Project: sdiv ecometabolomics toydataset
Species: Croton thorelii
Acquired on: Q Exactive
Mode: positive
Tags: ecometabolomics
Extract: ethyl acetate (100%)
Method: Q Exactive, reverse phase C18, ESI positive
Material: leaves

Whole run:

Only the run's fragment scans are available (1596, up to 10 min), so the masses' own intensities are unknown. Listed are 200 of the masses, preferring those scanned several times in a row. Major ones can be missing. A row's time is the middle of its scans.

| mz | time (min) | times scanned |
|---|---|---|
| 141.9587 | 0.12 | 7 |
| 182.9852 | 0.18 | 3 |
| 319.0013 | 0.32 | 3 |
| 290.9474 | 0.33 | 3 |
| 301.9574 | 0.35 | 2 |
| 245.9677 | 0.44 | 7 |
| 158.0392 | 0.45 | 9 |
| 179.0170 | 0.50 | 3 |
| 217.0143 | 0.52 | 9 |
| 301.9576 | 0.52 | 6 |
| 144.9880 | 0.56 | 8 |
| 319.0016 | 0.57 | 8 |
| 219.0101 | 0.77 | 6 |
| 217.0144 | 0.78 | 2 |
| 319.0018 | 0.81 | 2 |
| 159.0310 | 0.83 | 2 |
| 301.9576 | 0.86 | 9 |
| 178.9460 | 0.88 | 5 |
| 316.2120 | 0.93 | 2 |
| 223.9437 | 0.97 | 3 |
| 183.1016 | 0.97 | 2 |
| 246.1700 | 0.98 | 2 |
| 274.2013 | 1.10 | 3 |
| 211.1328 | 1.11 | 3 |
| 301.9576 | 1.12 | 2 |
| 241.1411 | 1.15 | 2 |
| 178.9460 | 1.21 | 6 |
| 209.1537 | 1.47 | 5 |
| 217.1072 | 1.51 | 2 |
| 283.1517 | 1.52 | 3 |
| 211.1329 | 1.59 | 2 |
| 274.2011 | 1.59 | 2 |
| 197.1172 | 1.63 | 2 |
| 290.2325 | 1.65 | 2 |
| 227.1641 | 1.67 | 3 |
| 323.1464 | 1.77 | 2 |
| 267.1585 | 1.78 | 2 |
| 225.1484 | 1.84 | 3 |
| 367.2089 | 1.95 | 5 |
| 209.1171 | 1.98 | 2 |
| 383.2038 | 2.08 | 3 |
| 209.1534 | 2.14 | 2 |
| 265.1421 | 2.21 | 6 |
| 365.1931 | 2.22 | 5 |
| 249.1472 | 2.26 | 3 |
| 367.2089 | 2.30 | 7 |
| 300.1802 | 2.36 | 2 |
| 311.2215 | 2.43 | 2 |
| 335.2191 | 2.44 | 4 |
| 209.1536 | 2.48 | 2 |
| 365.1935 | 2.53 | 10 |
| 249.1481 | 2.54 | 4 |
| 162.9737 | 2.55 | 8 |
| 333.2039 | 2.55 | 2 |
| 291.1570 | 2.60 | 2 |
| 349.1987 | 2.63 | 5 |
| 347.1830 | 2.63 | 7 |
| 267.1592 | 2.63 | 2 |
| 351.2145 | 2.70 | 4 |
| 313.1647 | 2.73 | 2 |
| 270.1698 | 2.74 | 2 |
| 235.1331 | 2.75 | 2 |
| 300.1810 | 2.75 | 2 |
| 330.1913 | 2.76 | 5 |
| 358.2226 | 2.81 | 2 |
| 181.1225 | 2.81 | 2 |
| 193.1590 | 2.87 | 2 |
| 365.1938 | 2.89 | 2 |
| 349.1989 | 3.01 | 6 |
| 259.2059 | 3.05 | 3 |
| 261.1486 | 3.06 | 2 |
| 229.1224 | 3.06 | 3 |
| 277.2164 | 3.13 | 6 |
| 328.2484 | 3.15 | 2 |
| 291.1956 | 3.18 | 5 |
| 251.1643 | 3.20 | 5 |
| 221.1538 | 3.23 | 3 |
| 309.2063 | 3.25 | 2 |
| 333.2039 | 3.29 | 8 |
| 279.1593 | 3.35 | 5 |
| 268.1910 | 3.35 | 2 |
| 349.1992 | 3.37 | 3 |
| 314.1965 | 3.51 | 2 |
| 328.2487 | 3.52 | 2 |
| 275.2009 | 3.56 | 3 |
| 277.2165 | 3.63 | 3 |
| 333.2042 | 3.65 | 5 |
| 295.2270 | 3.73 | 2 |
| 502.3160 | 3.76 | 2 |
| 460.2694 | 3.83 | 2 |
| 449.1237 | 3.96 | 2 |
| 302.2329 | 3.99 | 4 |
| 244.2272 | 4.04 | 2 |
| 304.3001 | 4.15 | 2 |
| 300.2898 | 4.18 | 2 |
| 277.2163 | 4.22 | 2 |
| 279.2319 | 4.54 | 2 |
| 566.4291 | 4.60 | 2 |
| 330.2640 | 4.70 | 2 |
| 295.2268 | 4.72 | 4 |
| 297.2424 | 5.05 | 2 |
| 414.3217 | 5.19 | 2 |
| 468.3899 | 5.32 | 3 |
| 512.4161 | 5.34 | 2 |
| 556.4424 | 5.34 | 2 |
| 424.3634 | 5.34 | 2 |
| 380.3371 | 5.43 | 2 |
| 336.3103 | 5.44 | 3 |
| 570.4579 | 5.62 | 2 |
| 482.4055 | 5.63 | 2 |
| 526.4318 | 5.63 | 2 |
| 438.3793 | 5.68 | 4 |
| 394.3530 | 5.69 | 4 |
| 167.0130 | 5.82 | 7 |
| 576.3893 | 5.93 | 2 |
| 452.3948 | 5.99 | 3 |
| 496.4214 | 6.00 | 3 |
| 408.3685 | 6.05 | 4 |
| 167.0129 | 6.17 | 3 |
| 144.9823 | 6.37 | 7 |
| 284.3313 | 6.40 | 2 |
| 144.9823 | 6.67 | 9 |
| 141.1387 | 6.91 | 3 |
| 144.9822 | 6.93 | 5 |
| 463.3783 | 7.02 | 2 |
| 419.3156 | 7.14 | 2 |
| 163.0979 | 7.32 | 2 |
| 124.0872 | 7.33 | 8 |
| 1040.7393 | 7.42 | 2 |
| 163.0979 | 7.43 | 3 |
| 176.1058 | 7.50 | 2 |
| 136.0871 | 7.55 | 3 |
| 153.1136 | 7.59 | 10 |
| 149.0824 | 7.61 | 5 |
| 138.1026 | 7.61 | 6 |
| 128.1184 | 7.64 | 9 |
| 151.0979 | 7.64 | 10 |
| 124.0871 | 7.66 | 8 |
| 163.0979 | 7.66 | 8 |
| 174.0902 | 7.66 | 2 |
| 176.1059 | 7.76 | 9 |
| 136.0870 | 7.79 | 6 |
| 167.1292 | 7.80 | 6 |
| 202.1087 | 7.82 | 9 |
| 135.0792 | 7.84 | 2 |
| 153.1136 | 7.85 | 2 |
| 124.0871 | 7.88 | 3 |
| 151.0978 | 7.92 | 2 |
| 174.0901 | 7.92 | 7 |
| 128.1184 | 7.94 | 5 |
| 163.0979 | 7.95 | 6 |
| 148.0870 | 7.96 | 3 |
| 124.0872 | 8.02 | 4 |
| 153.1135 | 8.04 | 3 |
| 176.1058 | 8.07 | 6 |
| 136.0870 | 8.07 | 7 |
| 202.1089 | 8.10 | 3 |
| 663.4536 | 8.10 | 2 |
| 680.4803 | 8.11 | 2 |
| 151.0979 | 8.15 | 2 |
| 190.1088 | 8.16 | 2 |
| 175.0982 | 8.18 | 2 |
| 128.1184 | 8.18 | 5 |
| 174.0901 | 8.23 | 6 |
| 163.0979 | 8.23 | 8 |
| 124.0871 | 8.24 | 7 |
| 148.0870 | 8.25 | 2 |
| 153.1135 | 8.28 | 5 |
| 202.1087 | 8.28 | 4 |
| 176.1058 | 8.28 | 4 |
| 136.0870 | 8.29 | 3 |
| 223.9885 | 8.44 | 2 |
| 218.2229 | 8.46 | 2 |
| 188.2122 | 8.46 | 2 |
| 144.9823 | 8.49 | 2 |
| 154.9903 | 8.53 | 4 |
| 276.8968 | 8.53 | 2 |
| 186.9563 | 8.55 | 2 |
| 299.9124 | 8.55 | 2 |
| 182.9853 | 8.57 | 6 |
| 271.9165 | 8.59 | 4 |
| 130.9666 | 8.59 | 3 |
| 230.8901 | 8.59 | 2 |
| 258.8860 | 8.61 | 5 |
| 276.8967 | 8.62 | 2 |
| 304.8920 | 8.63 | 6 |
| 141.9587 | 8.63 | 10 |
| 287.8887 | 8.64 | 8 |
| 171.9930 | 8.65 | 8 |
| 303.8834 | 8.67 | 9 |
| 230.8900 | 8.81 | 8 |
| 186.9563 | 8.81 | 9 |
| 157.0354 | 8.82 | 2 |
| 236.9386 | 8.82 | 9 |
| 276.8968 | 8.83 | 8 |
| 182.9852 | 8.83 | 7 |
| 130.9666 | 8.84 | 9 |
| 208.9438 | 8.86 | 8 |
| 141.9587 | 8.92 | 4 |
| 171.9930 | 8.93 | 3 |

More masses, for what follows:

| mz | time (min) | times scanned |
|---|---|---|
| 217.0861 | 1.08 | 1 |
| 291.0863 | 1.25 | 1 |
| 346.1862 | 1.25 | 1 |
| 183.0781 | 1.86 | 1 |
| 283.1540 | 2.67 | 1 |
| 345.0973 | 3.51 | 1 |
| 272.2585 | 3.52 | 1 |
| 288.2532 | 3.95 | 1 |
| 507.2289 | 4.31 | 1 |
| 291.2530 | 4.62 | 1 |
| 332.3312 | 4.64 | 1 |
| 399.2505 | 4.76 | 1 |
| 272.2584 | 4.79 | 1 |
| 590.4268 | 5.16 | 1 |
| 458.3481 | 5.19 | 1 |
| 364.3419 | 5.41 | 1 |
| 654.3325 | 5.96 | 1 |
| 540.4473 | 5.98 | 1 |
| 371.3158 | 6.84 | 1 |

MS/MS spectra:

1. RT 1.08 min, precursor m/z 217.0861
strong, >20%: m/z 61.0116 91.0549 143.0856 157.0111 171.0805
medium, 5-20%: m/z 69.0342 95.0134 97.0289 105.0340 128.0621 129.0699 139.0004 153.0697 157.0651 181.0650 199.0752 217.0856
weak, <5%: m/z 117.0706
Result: Losses from the precursor: CH2O2 to 171.0805, CH2O2 + H2O to 153.0697, C2H2O3 to 143.0856. Peaks explained: 143.0856 C11H11+, 91.0549 C7H7+. [M+H-H2O]+ of C13H14O4; best candidate, uncertain: Goniodiol, O=C1C=CCC(C(O)C(O)c2ccccc2)O1.
Ranked candidates: 55% Goniodiol, O=C1C=CCC(C(O)C(O)c2ccccc2)O1 as [M+H-H2O]+; 9% O=C1C=CCC(C2OC2c2ccccc2)O1 as [M+H]+; 36% none of these

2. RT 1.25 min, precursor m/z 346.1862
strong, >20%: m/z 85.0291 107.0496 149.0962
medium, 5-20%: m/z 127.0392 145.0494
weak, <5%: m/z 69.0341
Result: Peaks explained: 149.0962 C10H13O+, 145.0494 C6H9O4+, 127.0392 C6H7O3+, 107.0496 C7H7O+, 85.0291 C4H5O2+, 69.0341 C4H5O+. Likely Rhododendrin, CC(CCc1ccc(O)cc1)OC1OC(CO)C(O)C(O)C1O or a close isomer (C16H24O7, [M+NH4]+). Class: Fatty Acyls.

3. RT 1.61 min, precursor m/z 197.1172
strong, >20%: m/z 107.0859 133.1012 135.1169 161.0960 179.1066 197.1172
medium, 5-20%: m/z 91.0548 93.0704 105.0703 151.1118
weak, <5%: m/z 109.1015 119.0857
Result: Assigned product ions: 179.1066 C11H15O2+, 161.0960 C11H13O+, 135.1169 C10H15+, 133.1012 C10H13+, 107.0859 C8H11+, 93.0704 C7H9+. [M+H]+ of Loliolide (C11H16O3); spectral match. CC1(C)CC(O)CC2(C)OC(=O)C=C12

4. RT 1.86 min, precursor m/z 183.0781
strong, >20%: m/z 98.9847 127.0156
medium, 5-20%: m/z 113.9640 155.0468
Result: Assigned product ions: 127.0156 C2H8O4P+, 98.9847 H4O4P+. Best structure, with high confidence: Triethyl phosphate, CCOP(=O)(OCC)OCC (C6H15O4P, [M+H]+).
Ranked candidates for C6H15O4P [M+H]+: 98% Triethyl phosphate, CCOP(=O)(OCC)OCC; 2% none of these

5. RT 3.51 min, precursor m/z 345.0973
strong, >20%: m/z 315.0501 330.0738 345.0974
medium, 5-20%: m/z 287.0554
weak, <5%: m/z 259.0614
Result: Peaks explained: 315.0501 C16H11O7+, 287.0554 C15H11O6+, 259.0614 C14H11O5+. [M+H]+ of C18H16O7; best candidate, uncertain: Pachypodol, COc1cc(O)c2c(=O)c(OC)c(-c3ccc(O)c(OC)c3)oc2c1.
Ranked candidates for C18H16O7 [M+H]+: 51% Pachypodol, COc1cc(O)c2c(=O)c(OC)c(-c3ccc(O)c(OC)c3)oc2c1; 11% Ayanin, COc1cc(O)c2c(=O)c(OC)c(-c3ccc(OC)c(O)c3)oc2c1; 38% none of these

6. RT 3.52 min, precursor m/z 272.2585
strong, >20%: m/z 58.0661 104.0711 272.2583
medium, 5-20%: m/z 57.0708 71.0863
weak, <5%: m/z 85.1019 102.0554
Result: Fragment formulas: 104.0711 C4H10NO2+, 58.0661 C3H8N+. Likely 2-(Dodecyldimethylammonio)acetate, CCCCCCCCCCCC[N+](C)(C)CC(=O)[O-] or a close isomer (C16H33NO2, [M+H]+).

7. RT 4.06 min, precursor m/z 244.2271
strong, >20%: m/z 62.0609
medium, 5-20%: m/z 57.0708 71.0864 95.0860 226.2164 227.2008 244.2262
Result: Assigned ions: 227.2008 C14H27O2+, 226.2164 C14H28NO+, 95.0860 C7H11+, 71.0864 C5H11+, 62.0609 C2H8NO+, 57.0708 C4H9+. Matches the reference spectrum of N-lauroylethanolamine. Formula C14H29NO2, ion [M+H]+, structure CCCCCCCCCCCC(=O)NCCO. In shorthand, NAE 12:0. The spectrum does not place double bonds or branches.

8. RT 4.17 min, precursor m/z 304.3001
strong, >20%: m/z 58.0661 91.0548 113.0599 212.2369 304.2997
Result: Assigned product ions: 212.2369 C14H30N+, 91.0548 C7H7+, 58.0661 C3H8N+. [M]+ of C21H38N: Benzododecinium, CCCCCCCCCCCC[N+](C)(C)Cc1ccccc1, or an isomer much like it.

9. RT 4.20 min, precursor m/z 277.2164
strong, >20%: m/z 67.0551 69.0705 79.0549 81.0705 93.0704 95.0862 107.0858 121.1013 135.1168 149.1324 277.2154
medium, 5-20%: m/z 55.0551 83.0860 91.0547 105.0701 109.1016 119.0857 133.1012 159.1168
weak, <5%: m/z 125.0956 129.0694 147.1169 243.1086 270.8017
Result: C18H30O3, seen as [M+H-H2O]+: FA 18:3;O. The places of the oxygens and of any double bond are not determined.

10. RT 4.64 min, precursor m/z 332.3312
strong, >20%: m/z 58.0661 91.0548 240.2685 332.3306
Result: [M]+ of C23H42N: Benzyl-dimethyl-tetradecylammonium, CCCCCCCCCCCCCC[N+](C)(C)Cc1ccccc1, or an isomer much like it.

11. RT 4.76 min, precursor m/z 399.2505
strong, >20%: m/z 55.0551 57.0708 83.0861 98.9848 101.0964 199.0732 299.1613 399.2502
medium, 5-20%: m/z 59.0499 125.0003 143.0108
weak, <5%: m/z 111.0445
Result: Fragments: 199.0732 C6H16O5P+, 57.0708 C4H9+. Putatively Tri(butoxyethyl)phosphate (C18H39O7P, [M+H]+): O=P(OCCOCCCC)(OCCOCCCC)OCCOCCCC

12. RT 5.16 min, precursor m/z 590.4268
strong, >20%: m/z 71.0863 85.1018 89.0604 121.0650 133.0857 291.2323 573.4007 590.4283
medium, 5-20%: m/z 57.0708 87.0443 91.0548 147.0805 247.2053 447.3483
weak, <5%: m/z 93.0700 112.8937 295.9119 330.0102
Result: Losses from the precursor: NH3 to 573.4007. Fragments: 573.4007 C31H57O9+, 291.2323 C19H31O2+, 121.0650 C8H9O+, 85.1018 C6H13+, 71.0863 C5H11+, 57.0708 C4H9+. [M+NH4]+ of C31H56O9; a weak lead is CCCCCCCCCc1ccc(OCCOCCOCCOCCOCCOCCOCCOCCO)cc1 or something close to it.
Ranked candidates for C31H56O9 [M+NH4]+: 42% CCCCCCCCCc1ccc(OCCOCCOCCOCCOCCOCCOCCOCCO)cc1; 7% CCCCCCC(C)(C)c1ccc(OCCOCCOCCOCCOCCOCCOCCOCCO)cc1; 3% CCC(C)CCC(CC)c1ccc(OCCOCCOCCOCCOCCOCCOCCOCCO)cc1; 48% none of these

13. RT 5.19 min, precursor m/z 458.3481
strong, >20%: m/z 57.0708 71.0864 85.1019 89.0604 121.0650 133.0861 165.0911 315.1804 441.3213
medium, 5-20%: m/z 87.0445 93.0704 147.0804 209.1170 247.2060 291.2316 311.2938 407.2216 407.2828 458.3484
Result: Assigned product ions: 441.3213 C25H45O6+, 315.1804 C16H27O6+, 121.0650 C8H9O+. [M+NH4]+ of C25H44O6; a weak lead is CCCCCCC(C)(C)c1ccc(OCCOCCOCCOCCOCCO)cc1 or something close to it.
Ranked candidates for C25H44O6 [M+NH4]+: 40% CCCCCCC(C)(C)c1ccc(OCCOCCOCCOCCOCCO)cc1; 12% CCCCCCCCCc1ccc(OCCOCCOCCOCCOCCO)cc1; 3% CCC(C)CCC(CC)c1ccc(OCCOCCOCCOCCOCCO)cc1; 45% none of these

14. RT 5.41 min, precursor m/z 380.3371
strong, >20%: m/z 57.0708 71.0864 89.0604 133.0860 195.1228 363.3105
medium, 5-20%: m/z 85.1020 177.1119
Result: Losses from the precursor: NH3 to 363.3105. Assigned ions: 363.3105 C20H43O5+, 195.1228 C8H19O5+, 85.1020 C6H13+, 71.0864 C5H11+, 57.0708 C4H9+. Likely 3,6,9,12-Tetraoxatetracosan-1-ol, CCCCCCCCCCCCOCCOCCOCCOCCO or a close isomer (C20H42O5, [M+NH4]+).

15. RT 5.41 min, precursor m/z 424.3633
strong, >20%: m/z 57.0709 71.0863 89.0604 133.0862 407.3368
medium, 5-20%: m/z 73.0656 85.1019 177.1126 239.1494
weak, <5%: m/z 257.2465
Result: Losses from the precursor: NH3 to 407.3368. [M+NH4]+ of C22H46O6; a weak lead is Laureth-5, CCCCCCCCCCCCOCCOCCOCCOCCOCCO or something close to it.

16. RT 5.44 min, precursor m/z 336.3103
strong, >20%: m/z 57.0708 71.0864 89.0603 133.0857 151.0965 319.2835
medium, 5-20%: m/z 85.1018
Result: Losses from the precursor: NH3 to 319.2835. Fragment formulas: 151.0965 C6H15O4+, 85.1018 C6H13+, 71.0864 C5H11+, 57.0708 C4H9+. Likely Triethylene Glycol Monododecyl Ether, CCCCCCCCCCCCOCCOCCOCCO or a close isomer (C18H38O4, [M+NH4]+).

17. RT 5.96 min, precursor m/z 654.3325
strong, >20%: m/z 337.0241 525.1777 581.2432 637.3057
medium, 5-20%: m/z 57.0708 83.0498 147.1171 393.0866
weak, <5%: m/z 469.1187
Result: Assigned product ions: 637.3057 C33H51O8P2+, 581.2432 C29H43O8P2+. [M+NH4]+ of C33H50O8P2; best candidate, uncertain: CC(C)(C)c1ccc(OP2(=O)OCC3(CO2)COP(=O)(Oc2ccc(C(C)(C)C)cc2C(C)(C)C)OC3)c(C(C)(C)C)c1.
Ranked candidates for C33H50O8P2 [M+NH4]+: 66% CC(C)(C)c1ccc(OP2(=O)OCC3(CO2)COP(=O)(Oc2ccc(C(C)(C)C)cc2C(C)(C)C)OC3)c(C(C)(C)C)c1; 34% none of these

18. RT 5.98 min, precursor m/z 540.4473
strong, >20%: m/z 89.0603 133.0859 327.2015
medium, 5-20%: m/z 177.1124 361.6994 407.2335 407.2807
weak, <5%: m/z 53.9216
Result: [M+NH4]+ of C28H58O8; a weak lead is CCCCCCCCCCCCCCOCCOCCOCCOCCOCCOCCOCCO or something close to it.

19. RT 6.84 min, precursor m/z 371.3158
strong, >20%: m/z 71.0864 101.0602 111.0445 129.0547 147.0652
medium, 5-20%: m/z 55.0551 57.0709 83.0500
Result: Assigned ions: 129.0547 C6H9O3+, 101.0602 C5H9O2+. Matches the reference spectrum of Di(2-ethylhexyl) adipate. Formula C22H42O4, ion [M+H]+, structure CCCCC(CC)COC(=O)CCCCC(=O)OCC(CC)CCCC.

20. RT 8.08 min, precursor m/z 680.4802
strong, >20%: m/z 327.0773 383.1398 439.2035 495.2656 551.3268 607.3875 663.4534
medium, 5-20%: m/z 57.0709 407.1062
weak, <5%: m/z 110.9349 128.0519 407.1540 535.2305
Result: [M+NH4]+ of C42H63O4P; best candidate, uncertain: Tris(2,4-di-tert-butylphenyl)phosphate, CC(C)(C)c1ccc(OP(=O)(Oc2ccc(C(C)(C)C)cc2C(C)(C)C)Oc2ccc(C(C)(C)C)cc2C(C)(C)C)c(C(C)(C)C)c1. A better scan would help confirm this.
Ranked candidates for C42H63O4P [M+NH4]+: 68% Tris(2,4-di-tert-butylphenyl)phosphate, CC(C)(C)c1ccc(OP(=O)(Oc2ccc(C(C)(C)C)cc2C(C)(C)C)Oc2ccc(C(C)(C)C)cc2C(C)(C)C)c(C(C)(C)C)c1; 32% none of these

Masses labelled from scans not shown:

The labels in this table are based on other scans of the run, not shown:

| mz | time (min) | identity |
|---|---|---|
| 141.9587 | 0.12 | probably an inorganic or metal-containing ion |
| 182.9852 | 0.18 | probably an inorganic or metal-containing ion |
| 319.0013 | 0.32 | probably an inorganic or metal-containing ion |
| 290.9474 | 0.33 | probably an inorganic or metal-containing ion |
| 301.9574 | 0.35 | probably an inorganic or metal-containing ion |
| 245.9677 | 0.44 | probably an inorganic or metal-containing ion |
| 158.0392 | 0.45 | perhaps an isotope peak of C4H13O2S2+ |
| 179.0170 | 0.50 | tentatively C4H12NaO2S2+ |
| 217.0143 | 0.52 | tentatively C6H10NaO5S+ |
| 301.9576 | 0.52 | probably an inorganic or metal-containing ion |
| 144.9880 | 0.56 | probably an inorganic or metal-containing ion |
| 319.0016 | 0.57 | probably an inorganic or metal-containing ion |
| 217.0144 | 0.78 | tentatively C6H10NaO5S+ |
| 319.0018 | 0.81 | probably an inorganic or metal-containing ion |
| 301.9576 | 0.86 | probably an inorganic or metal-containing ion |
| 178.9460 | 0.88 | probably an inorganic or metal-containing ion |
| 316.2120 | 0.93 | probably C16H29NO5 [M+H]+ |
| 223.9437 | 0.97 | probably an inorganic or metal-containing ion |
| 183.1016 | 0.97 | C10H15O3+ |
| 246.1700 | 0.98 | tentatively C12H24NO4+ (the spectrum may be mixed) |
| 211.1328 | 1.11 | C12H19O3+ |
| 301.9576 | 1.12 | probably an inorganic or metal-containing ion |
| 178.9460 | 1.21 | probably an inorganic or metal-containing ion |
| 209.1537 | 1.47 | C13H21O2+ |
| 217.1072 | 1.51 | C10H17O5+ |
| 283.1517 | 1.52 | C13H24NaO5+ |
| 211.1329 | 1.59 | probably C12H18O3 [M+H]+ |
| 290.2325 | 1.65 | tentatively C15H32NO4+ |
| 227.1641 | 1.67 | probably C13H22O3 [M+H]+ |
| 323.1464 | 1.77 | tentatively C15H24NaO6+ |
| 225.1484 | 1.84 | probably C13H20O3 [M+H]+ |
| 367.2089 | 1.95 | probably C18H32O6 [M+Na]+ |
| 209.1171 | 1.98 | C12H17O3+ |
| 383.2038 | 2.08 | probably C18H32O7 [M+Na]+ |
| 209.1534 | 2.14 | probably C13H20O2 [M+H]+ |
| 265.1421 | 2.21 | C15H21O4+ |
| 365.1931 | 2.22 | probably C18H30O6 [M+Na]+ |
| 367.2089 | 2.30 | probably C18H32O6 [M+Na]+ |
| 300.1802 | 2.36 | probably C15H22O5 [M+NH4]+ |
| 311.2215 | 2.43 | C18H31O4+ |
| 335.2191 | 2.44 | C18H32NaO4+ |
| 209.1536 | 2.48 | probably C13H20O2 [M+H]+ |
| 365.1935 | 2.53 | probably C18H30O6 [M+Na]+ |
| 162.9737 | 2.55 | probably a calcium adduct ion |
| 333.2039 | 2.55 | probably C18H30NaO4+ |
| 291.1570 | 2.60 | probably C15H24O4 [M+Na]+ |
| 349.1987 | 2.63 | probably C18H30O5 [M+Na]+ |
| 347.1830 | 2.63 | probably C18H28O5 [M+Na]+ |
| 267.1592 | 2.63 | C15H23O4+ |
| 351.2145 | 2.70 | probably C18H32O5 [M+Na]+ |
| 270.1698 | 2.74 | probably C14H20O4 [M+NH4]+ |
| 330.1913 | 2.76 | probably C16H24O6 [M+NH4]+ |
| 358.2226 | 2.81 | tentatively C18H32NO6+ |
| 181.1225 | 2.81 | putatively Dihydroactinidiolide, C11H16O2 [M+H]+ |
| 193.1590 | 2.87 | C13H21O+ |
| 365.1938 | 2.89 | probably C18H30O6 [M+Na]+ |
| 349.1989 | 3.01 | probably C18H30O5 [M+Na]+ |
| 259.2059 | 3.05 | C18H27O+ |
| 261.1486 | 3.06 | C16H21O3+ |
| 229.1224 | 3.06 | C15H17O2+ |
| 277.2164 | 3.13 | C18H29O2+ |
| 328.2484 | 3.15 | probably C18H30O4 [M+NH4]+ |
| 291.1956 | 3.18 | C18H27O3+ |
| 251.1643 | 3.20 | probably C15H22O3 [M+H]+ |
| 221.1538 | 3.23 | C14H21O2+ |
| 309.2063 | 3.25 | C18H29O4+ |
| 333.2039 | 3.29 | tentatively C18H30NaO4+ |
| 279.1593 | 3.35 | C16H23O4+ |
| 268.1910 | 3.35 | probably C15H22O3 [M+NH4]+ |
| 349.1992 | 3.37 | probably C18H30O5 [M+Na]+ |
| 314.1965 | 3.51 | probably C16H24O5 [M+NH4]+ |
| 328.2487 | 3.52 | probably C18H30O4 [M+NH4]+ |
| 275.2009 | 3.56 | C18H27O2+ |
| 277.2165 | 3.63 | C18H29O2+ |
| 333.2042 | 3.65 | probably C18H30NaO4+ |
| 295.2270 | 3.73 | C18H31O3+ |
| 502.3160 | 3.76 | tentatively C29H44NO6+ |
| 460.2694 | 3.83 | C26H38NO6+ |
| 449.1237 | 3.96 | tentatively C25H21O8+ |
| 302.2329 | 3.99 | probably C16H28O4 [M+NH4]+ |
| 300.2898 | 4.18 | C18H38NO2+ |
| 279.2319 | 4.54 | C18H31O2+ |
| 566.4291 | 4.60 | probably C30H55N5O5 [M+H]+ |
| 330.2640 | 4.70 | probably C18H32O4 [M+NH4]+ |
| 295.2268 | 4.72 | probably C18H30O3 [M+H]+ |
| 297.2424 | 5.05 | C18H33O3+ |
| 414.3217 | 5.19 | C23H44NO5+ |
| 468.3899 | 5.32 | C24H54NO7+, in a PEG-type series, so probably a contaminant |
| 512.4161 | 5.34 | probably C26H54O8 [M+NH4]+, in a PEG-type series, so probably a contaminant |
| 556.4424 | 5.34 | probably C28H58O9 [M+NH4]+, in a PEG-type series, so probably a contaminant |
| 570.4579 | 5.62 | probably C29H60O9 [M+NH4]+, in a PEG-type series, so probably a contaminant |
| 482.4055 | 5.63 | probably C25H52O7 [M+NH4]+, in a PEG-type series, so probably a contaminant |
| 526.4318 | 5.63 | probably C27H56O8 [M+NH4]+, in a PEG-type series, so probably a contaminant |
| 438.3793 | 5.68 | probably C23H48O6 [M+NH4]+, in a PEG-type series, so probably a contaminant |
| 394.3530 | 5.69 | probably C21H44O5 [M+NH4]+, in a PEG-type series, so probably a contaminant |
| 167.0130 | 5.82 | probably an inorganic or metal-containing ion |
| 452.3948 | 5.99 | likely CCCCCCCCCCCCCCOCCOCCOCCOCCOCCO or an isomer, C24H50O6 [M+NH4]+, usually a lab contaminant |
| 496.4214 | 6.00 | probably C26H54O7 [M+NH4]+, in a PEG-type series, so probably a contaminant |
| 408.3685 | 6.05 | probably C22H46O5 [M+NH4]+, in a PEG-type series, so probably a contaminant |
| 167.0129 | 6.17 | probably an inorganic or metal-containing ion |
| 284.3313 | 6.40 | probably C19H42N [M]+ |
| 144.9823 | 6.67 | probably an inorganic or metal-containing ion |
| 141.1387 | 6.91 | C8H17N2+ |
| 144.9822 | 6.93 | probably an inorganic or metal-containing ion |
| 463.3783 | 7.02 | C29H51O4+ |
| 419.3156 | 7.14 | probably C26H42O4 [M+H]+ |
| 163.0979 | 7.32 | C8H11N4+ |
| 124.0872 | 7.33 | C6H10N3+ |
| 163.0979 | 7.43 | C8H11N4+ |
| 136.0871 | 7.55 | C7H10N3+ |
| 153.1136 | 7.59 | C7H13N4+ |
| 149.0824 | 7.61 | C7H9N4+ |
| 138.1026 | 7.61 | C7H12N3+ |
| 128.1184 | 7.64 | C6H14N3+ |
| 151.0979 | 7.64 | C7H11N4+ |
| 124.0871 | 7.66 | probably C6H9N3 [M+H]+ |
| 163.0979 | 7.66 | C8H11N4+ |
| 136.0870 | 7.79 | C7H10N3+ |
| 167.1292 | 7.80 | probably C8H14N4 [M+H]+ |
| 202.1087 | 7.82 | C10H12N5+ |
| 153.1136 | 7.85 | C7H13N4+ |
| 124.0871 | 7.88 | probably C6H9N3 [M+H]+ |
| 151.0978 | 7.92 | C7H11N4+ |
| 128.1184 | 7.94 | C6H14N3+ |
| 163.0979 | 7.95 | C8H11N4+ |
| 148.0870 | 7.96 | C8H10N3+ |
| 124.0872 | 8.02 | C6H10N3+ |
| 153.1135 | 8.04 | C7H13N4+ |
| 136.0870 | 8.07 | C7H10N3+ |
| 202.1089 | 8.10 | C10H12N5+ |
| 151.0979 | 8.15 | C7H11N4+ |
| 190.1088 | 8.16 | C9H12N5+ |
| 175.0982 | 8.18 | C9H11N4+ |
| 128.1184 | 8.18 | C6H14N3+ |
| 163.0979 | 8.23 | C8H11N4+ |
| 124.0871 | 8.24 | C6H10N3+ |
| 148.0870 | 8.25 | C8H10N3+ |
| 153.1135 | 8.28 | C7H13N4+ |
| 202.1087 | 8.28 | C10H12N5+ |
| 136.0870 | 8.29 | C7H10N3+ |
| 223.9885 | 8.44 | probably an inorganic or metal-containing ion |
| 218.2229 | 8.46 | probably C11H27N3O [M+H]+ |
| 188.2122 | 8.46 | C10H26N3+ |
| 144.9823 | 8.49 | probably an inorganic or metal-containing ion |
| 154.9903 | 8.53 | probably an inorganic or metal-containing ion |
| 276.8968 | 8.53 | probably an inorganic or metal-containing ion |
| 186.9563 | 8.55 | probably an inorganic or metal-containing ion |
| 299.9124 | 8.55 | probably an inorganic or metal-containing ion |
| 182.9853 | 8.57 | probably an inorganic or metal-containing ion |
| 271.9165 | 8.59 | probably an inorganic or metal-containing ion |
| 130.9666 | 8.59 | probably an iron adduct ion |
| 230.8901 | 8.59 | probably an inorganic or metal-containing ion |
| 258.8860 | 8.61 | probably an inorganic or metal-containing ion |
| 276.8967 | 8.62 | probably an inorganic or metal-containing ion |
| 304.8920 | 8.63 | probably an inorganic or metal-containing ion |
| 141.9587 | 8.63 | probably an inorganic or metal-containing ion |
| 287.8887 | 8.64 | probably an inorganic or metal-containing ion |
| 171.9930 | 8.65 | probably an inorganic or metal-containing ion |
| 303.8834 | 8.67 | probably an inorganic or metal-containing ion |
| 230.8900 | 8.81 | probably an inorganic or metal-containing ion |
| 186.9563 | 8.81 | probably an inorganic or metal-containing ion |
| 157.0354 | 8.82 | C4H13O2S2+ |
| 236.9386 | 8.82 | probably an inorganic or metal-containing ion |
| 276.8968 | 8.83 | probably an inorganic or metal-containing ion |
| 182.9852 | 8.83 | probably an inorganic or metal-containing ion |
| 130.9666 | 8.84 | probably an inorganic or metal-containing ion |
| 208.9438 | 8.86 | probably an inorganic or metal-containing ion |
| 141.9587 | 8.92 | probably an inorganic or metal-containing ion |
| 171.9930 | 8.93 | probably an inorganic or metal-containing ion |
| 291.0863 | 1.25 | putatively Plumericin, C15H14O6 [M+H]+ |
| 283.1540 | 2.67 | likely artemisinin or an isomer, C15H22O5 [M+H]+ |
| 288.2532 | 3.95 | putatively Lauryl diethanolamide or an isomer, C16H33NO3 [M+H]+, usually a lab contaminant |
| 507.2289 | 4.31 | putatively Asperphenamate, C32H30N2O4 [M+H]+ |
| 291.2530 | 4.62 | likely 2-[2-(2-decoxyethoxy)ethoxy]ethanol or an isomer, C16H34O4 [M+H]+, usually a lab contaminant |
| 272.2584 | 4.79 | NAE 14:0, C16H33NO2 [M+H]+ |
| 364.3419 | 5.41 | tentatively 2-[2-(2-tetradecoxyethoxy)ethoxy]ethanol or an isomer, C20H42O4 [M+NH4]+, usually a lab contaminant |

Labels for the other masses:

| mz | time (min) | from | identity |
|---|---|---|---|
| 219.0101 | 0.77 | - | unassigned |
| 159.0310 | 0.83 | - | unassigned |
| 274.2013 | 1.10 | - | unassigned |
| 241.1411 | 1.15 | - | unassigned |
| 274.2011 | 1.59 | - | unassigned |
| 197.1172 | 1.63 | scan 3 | putatively Loliolide, C11H16O3 [M+H]+ |
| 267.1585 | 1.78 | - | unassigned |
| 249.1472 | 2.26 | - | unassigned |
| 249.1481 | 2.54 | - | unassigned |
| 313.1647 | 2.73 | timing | probably [M+H]+ of the molecule that gives 330.1913 (C16H24O6) |
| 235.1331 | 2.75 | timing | probably [M+H-H2O]+ of the molecule that gives 270.1698 (C14H20O4) |
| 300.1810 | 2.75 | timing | probably [M+NH4]+ of the molecule that gives 283.1540 (likely artemisinin or an isomer) |
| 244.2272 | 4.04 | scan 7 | putatively N-lauroylethanolamine or an isomer, C14H29NO2 [M+H]+ |
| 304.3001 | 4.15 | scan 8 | Benzododecinium or an isomer, C21H38N [M]+, usually a lab contaminant |
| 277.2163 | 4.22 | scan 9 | putatively FA 18:3;O, C18H30O3 [M+H-H2O]+ |
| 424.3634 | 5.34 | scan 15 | tentatively Laureth-5 or an isomer, C22H46O6 [M+NH4]+, usually a lab contaminant |
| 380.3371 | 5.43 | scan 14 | likely 3,6,9,12-Tetraoxatetracosan-1-ol or an isomer, C20H42O5 [M+NH4]+, usually a lab contaminant |
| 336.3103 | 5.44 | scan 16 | likely Triethylene Glycol Monododecyl Ether or an isomer, C18H38O4 [M+NH4]+, usually a lab contaminant |
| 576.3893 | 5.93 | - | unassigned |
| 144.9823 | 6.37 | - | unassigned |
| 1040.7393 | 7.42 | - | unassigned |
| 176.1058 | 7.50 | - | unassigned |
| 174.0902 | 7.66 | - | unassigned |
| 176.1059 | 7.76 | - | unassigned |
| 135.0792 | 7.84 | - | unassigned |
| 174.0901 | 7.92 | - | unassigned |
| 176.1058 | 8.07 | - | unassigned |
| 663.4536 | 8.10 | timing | probably [M+H]+ of the molecule that gives 680.4803 (tentatively Tris(2,4-di-tert-butylphenyl)phosphate), usually a lab contaminant |
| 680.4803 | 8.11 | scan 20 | tentatively Tris(2,4-di-tert-butylphenyl)phosphate, C42H63O4P [M+NH4]+, usually a lab contaminant |
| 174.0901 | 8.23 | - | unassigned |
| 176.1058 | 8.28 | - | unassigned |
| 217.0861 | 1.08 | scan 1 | tentatively Goniodiol, C13H14O4 [M+H-H2O]+ |
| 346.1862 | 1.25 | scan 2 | likely Rhododendrin or an isomer, C16H24O7 [M+NH4]+ |
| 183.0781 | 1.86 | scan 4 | Triethyl phosphate, C6H15O4P [M+H]+, usually a lab contaminant |
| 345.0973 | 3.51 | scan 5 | tentatively Pachypodol, C18H16O7 [M+H]+ |
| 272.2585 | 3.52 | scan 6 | likely 2-(Dodecyldimethylammonio)acetate or an isomer, C16H33NO2 [M+H]+, usually a lab contaminant |
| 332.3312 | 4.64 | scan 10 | Benzyl-dimethyl-tetradecylammonium or an isomer, C23H42N [M]+, usually a lab contaminant |
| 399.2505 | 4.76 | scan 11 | putatively Tri(butoxyethyl)phosphate, C18H39O7P [M+H]+, usually a lab contaminant |
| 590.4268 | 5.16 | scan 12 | tentatively CCCCCCCCCc1ccc(OCCOCCOCCOCCOCCOCCOCCOCCO)cc1 or an isomer, C31H56O9 [M+NH4]+, usually a lab contaminant |
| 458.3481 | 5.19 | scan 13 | tentatively CCCCCCC(C)(C)c1ccc(OCCOCCOCCOCCOCCO)cc1 or an isomer, C25H44O6 [M+NH4]+, usually a lab contaminant |
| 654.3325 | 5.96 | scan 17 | tentatively CC(C)(C)c1ccc(OP2(=O)OCC3(CO2)COP(=O)(Oc2ccc(C(C)(C)C)cc2C(C)(C)C)OC3)c(C(C)(C)C)c1, C33H50O8P2 [M+NH4]+, usually a lab contaminant |
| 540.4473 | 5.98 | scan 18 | tentatively CCCCCCCCCCCCCCOCCOCCOCCOCCOCCOCCOCCO or an isomer, C28H58O8 [M+NH4]+, usually a lab contaminant |
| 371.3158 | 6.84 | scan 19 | putatively Di(2-ethylhexyl) adipate, C22H42O4 [M+H]+, usually a lab contaminant |

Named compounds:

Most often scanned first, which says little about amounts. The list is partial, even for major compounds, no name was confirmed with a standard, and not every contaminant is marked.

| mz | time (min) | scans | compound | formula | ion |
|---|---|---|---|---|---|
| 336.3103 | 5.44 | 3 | likely Triethylene Glycol Monododecyl Ether or an isomer, usually a lab contaminant | C18H38O4 | [M+NH4]+ |
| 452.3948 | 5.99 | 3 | likely CCCCCCCCCCCCCCOCCOCCOCCOCCOCCO or an isomer, usually a lab contaminant | C24H50O6 | [M+NH4]+ |
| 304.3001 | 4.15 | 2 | Benzododecinium or an isomer, usually a lab contaminant | C21H38N | [M]+ |
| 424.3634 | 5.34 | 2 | tentatively Laureth-5 or an isomer, usually a lab contaminant | C22H46O6 | [M+NH4]+ |
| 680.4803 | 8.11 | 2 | tentatively Tris(2,4-di-tert-butylphenyl)phosphate, usually a lab contaminant | C42H63O4P | [M+NH4]+ |
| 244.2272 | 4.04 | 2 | putatively N-lauroylethanolamine or an isomer | C14H29NO2 | [M+H]+ |
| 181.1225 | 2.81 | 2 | putatively Dihydroactinidiolide | C11H16O2 | [M+H]+ |
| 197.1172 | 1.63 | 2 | putatively Loliolide | C11H16O3 | [M+H]+ |
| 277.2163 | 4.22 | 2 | putatively FA 18:3;O | C18H30O3 | [M+H-H2O]+ |
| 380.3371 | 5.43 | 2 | likely 3,6,9,12-Tetraoxatetracosan-1-ol or an isomer, usually a lab contaminant | C20H42O5 | [M+NH4]+ |
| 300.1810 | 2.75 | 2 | likely artemisinin or an isomer | C15H22O5 | probably [M+NH4]+ |
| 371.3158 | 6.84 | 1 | putatively Di(2-ethylhexyl) adipate, usually a lab contaminant | C22H42O4 | [M+H]+ |
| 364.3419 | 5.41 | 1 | tentatively 2-[2-(2-tetradecoxyethoxy)ethoxy]ethanol or an isomer, usually a lab contaminant | C20H42O4 | [M+NH4]+ |
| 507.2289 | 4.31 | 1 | putatively Asperphenamate | C32H30N2O4 | [M+H]+ |
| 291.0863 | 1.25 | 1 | putatively Plumericin | C15H14O6 | [M+H]+ |
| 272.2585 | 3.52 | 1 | likely 2-(Dodecyldimethylammonio)acetate or an isomer, usually a lab contaminant | C16H33NO2 | [M+H]+ |
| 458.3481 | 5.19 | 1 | tentatively CCCCCCC(C)(C)c1ccc(OCCOCCOCCOCCOCCO)cc1 or an isomer, usually a lab contaminant | C25H44O6 | [M+NH4]+ |
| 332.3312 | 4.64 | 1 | Benzyl-dimethyl-tetradecylammonium or an isomer, usually a lab contaminant | C23H42N | [M]+ |
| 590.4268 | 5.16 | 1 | tentatively CCCCCCCCCc1ccc(OCCOCCOCCOCCOCCOCCOCCOCCO)cc1 or an isomer, usually a lab contaminant | C31H56O9 | [M+NH4]+ |
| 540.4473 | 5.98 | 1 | tentatively CCCCCCCCCCCCCCOCCOCCOCCOCCOCCOCCOCCO or an isomer, usually a lab contaminant | C28H58O8 | [M+NH4]+ |
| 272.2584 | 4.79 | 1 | NAE 14:0 | C16H33NO2 | [M+H]+ |
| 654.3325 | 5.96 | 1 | tentatively CC(C)(C)c1ccc(OP2(=O)OCC3(CO2)COP(=O)(Oc2ccc(C(C)(C)C)cc2C(C)(C)C)OC3)c(C(C)(C)C)c1, usually a lab contaminant | C33H50O8P2 | [M+NH4]+ |
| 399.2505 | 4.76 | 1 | putatively Tri(butoxyethyl)phosphate, usually a lab contaminant | C18H39O7P | [M+H]+ |
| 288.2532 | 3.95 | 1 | putatively Lauryl diethanolamide or an isomer, usually a lab contaminant | C16H33NO3 | [M+H]+ |
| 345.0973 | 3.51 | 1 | tentatively Pachypodol | C18H16O7 | [M+H]+ |
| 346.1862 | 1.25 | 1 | likely Rhododendrin or an isomer | C16H24O7 | [M+NH4]+ |
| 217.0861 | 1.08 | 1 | tentatively Goniodiol | C13H14O4 | [M+H-H2O]+ |
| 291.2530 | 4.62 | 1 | likely 2-[2-(2-decoxyethoxy)ethoxy]ethanol or an isomer, usually a lab contaminant | C16H34O4 | [M+H]+ |
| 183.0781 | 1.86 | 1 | Triethyl phosphate, usually a lab contaminant | C6H15O4P | [M+H]+ |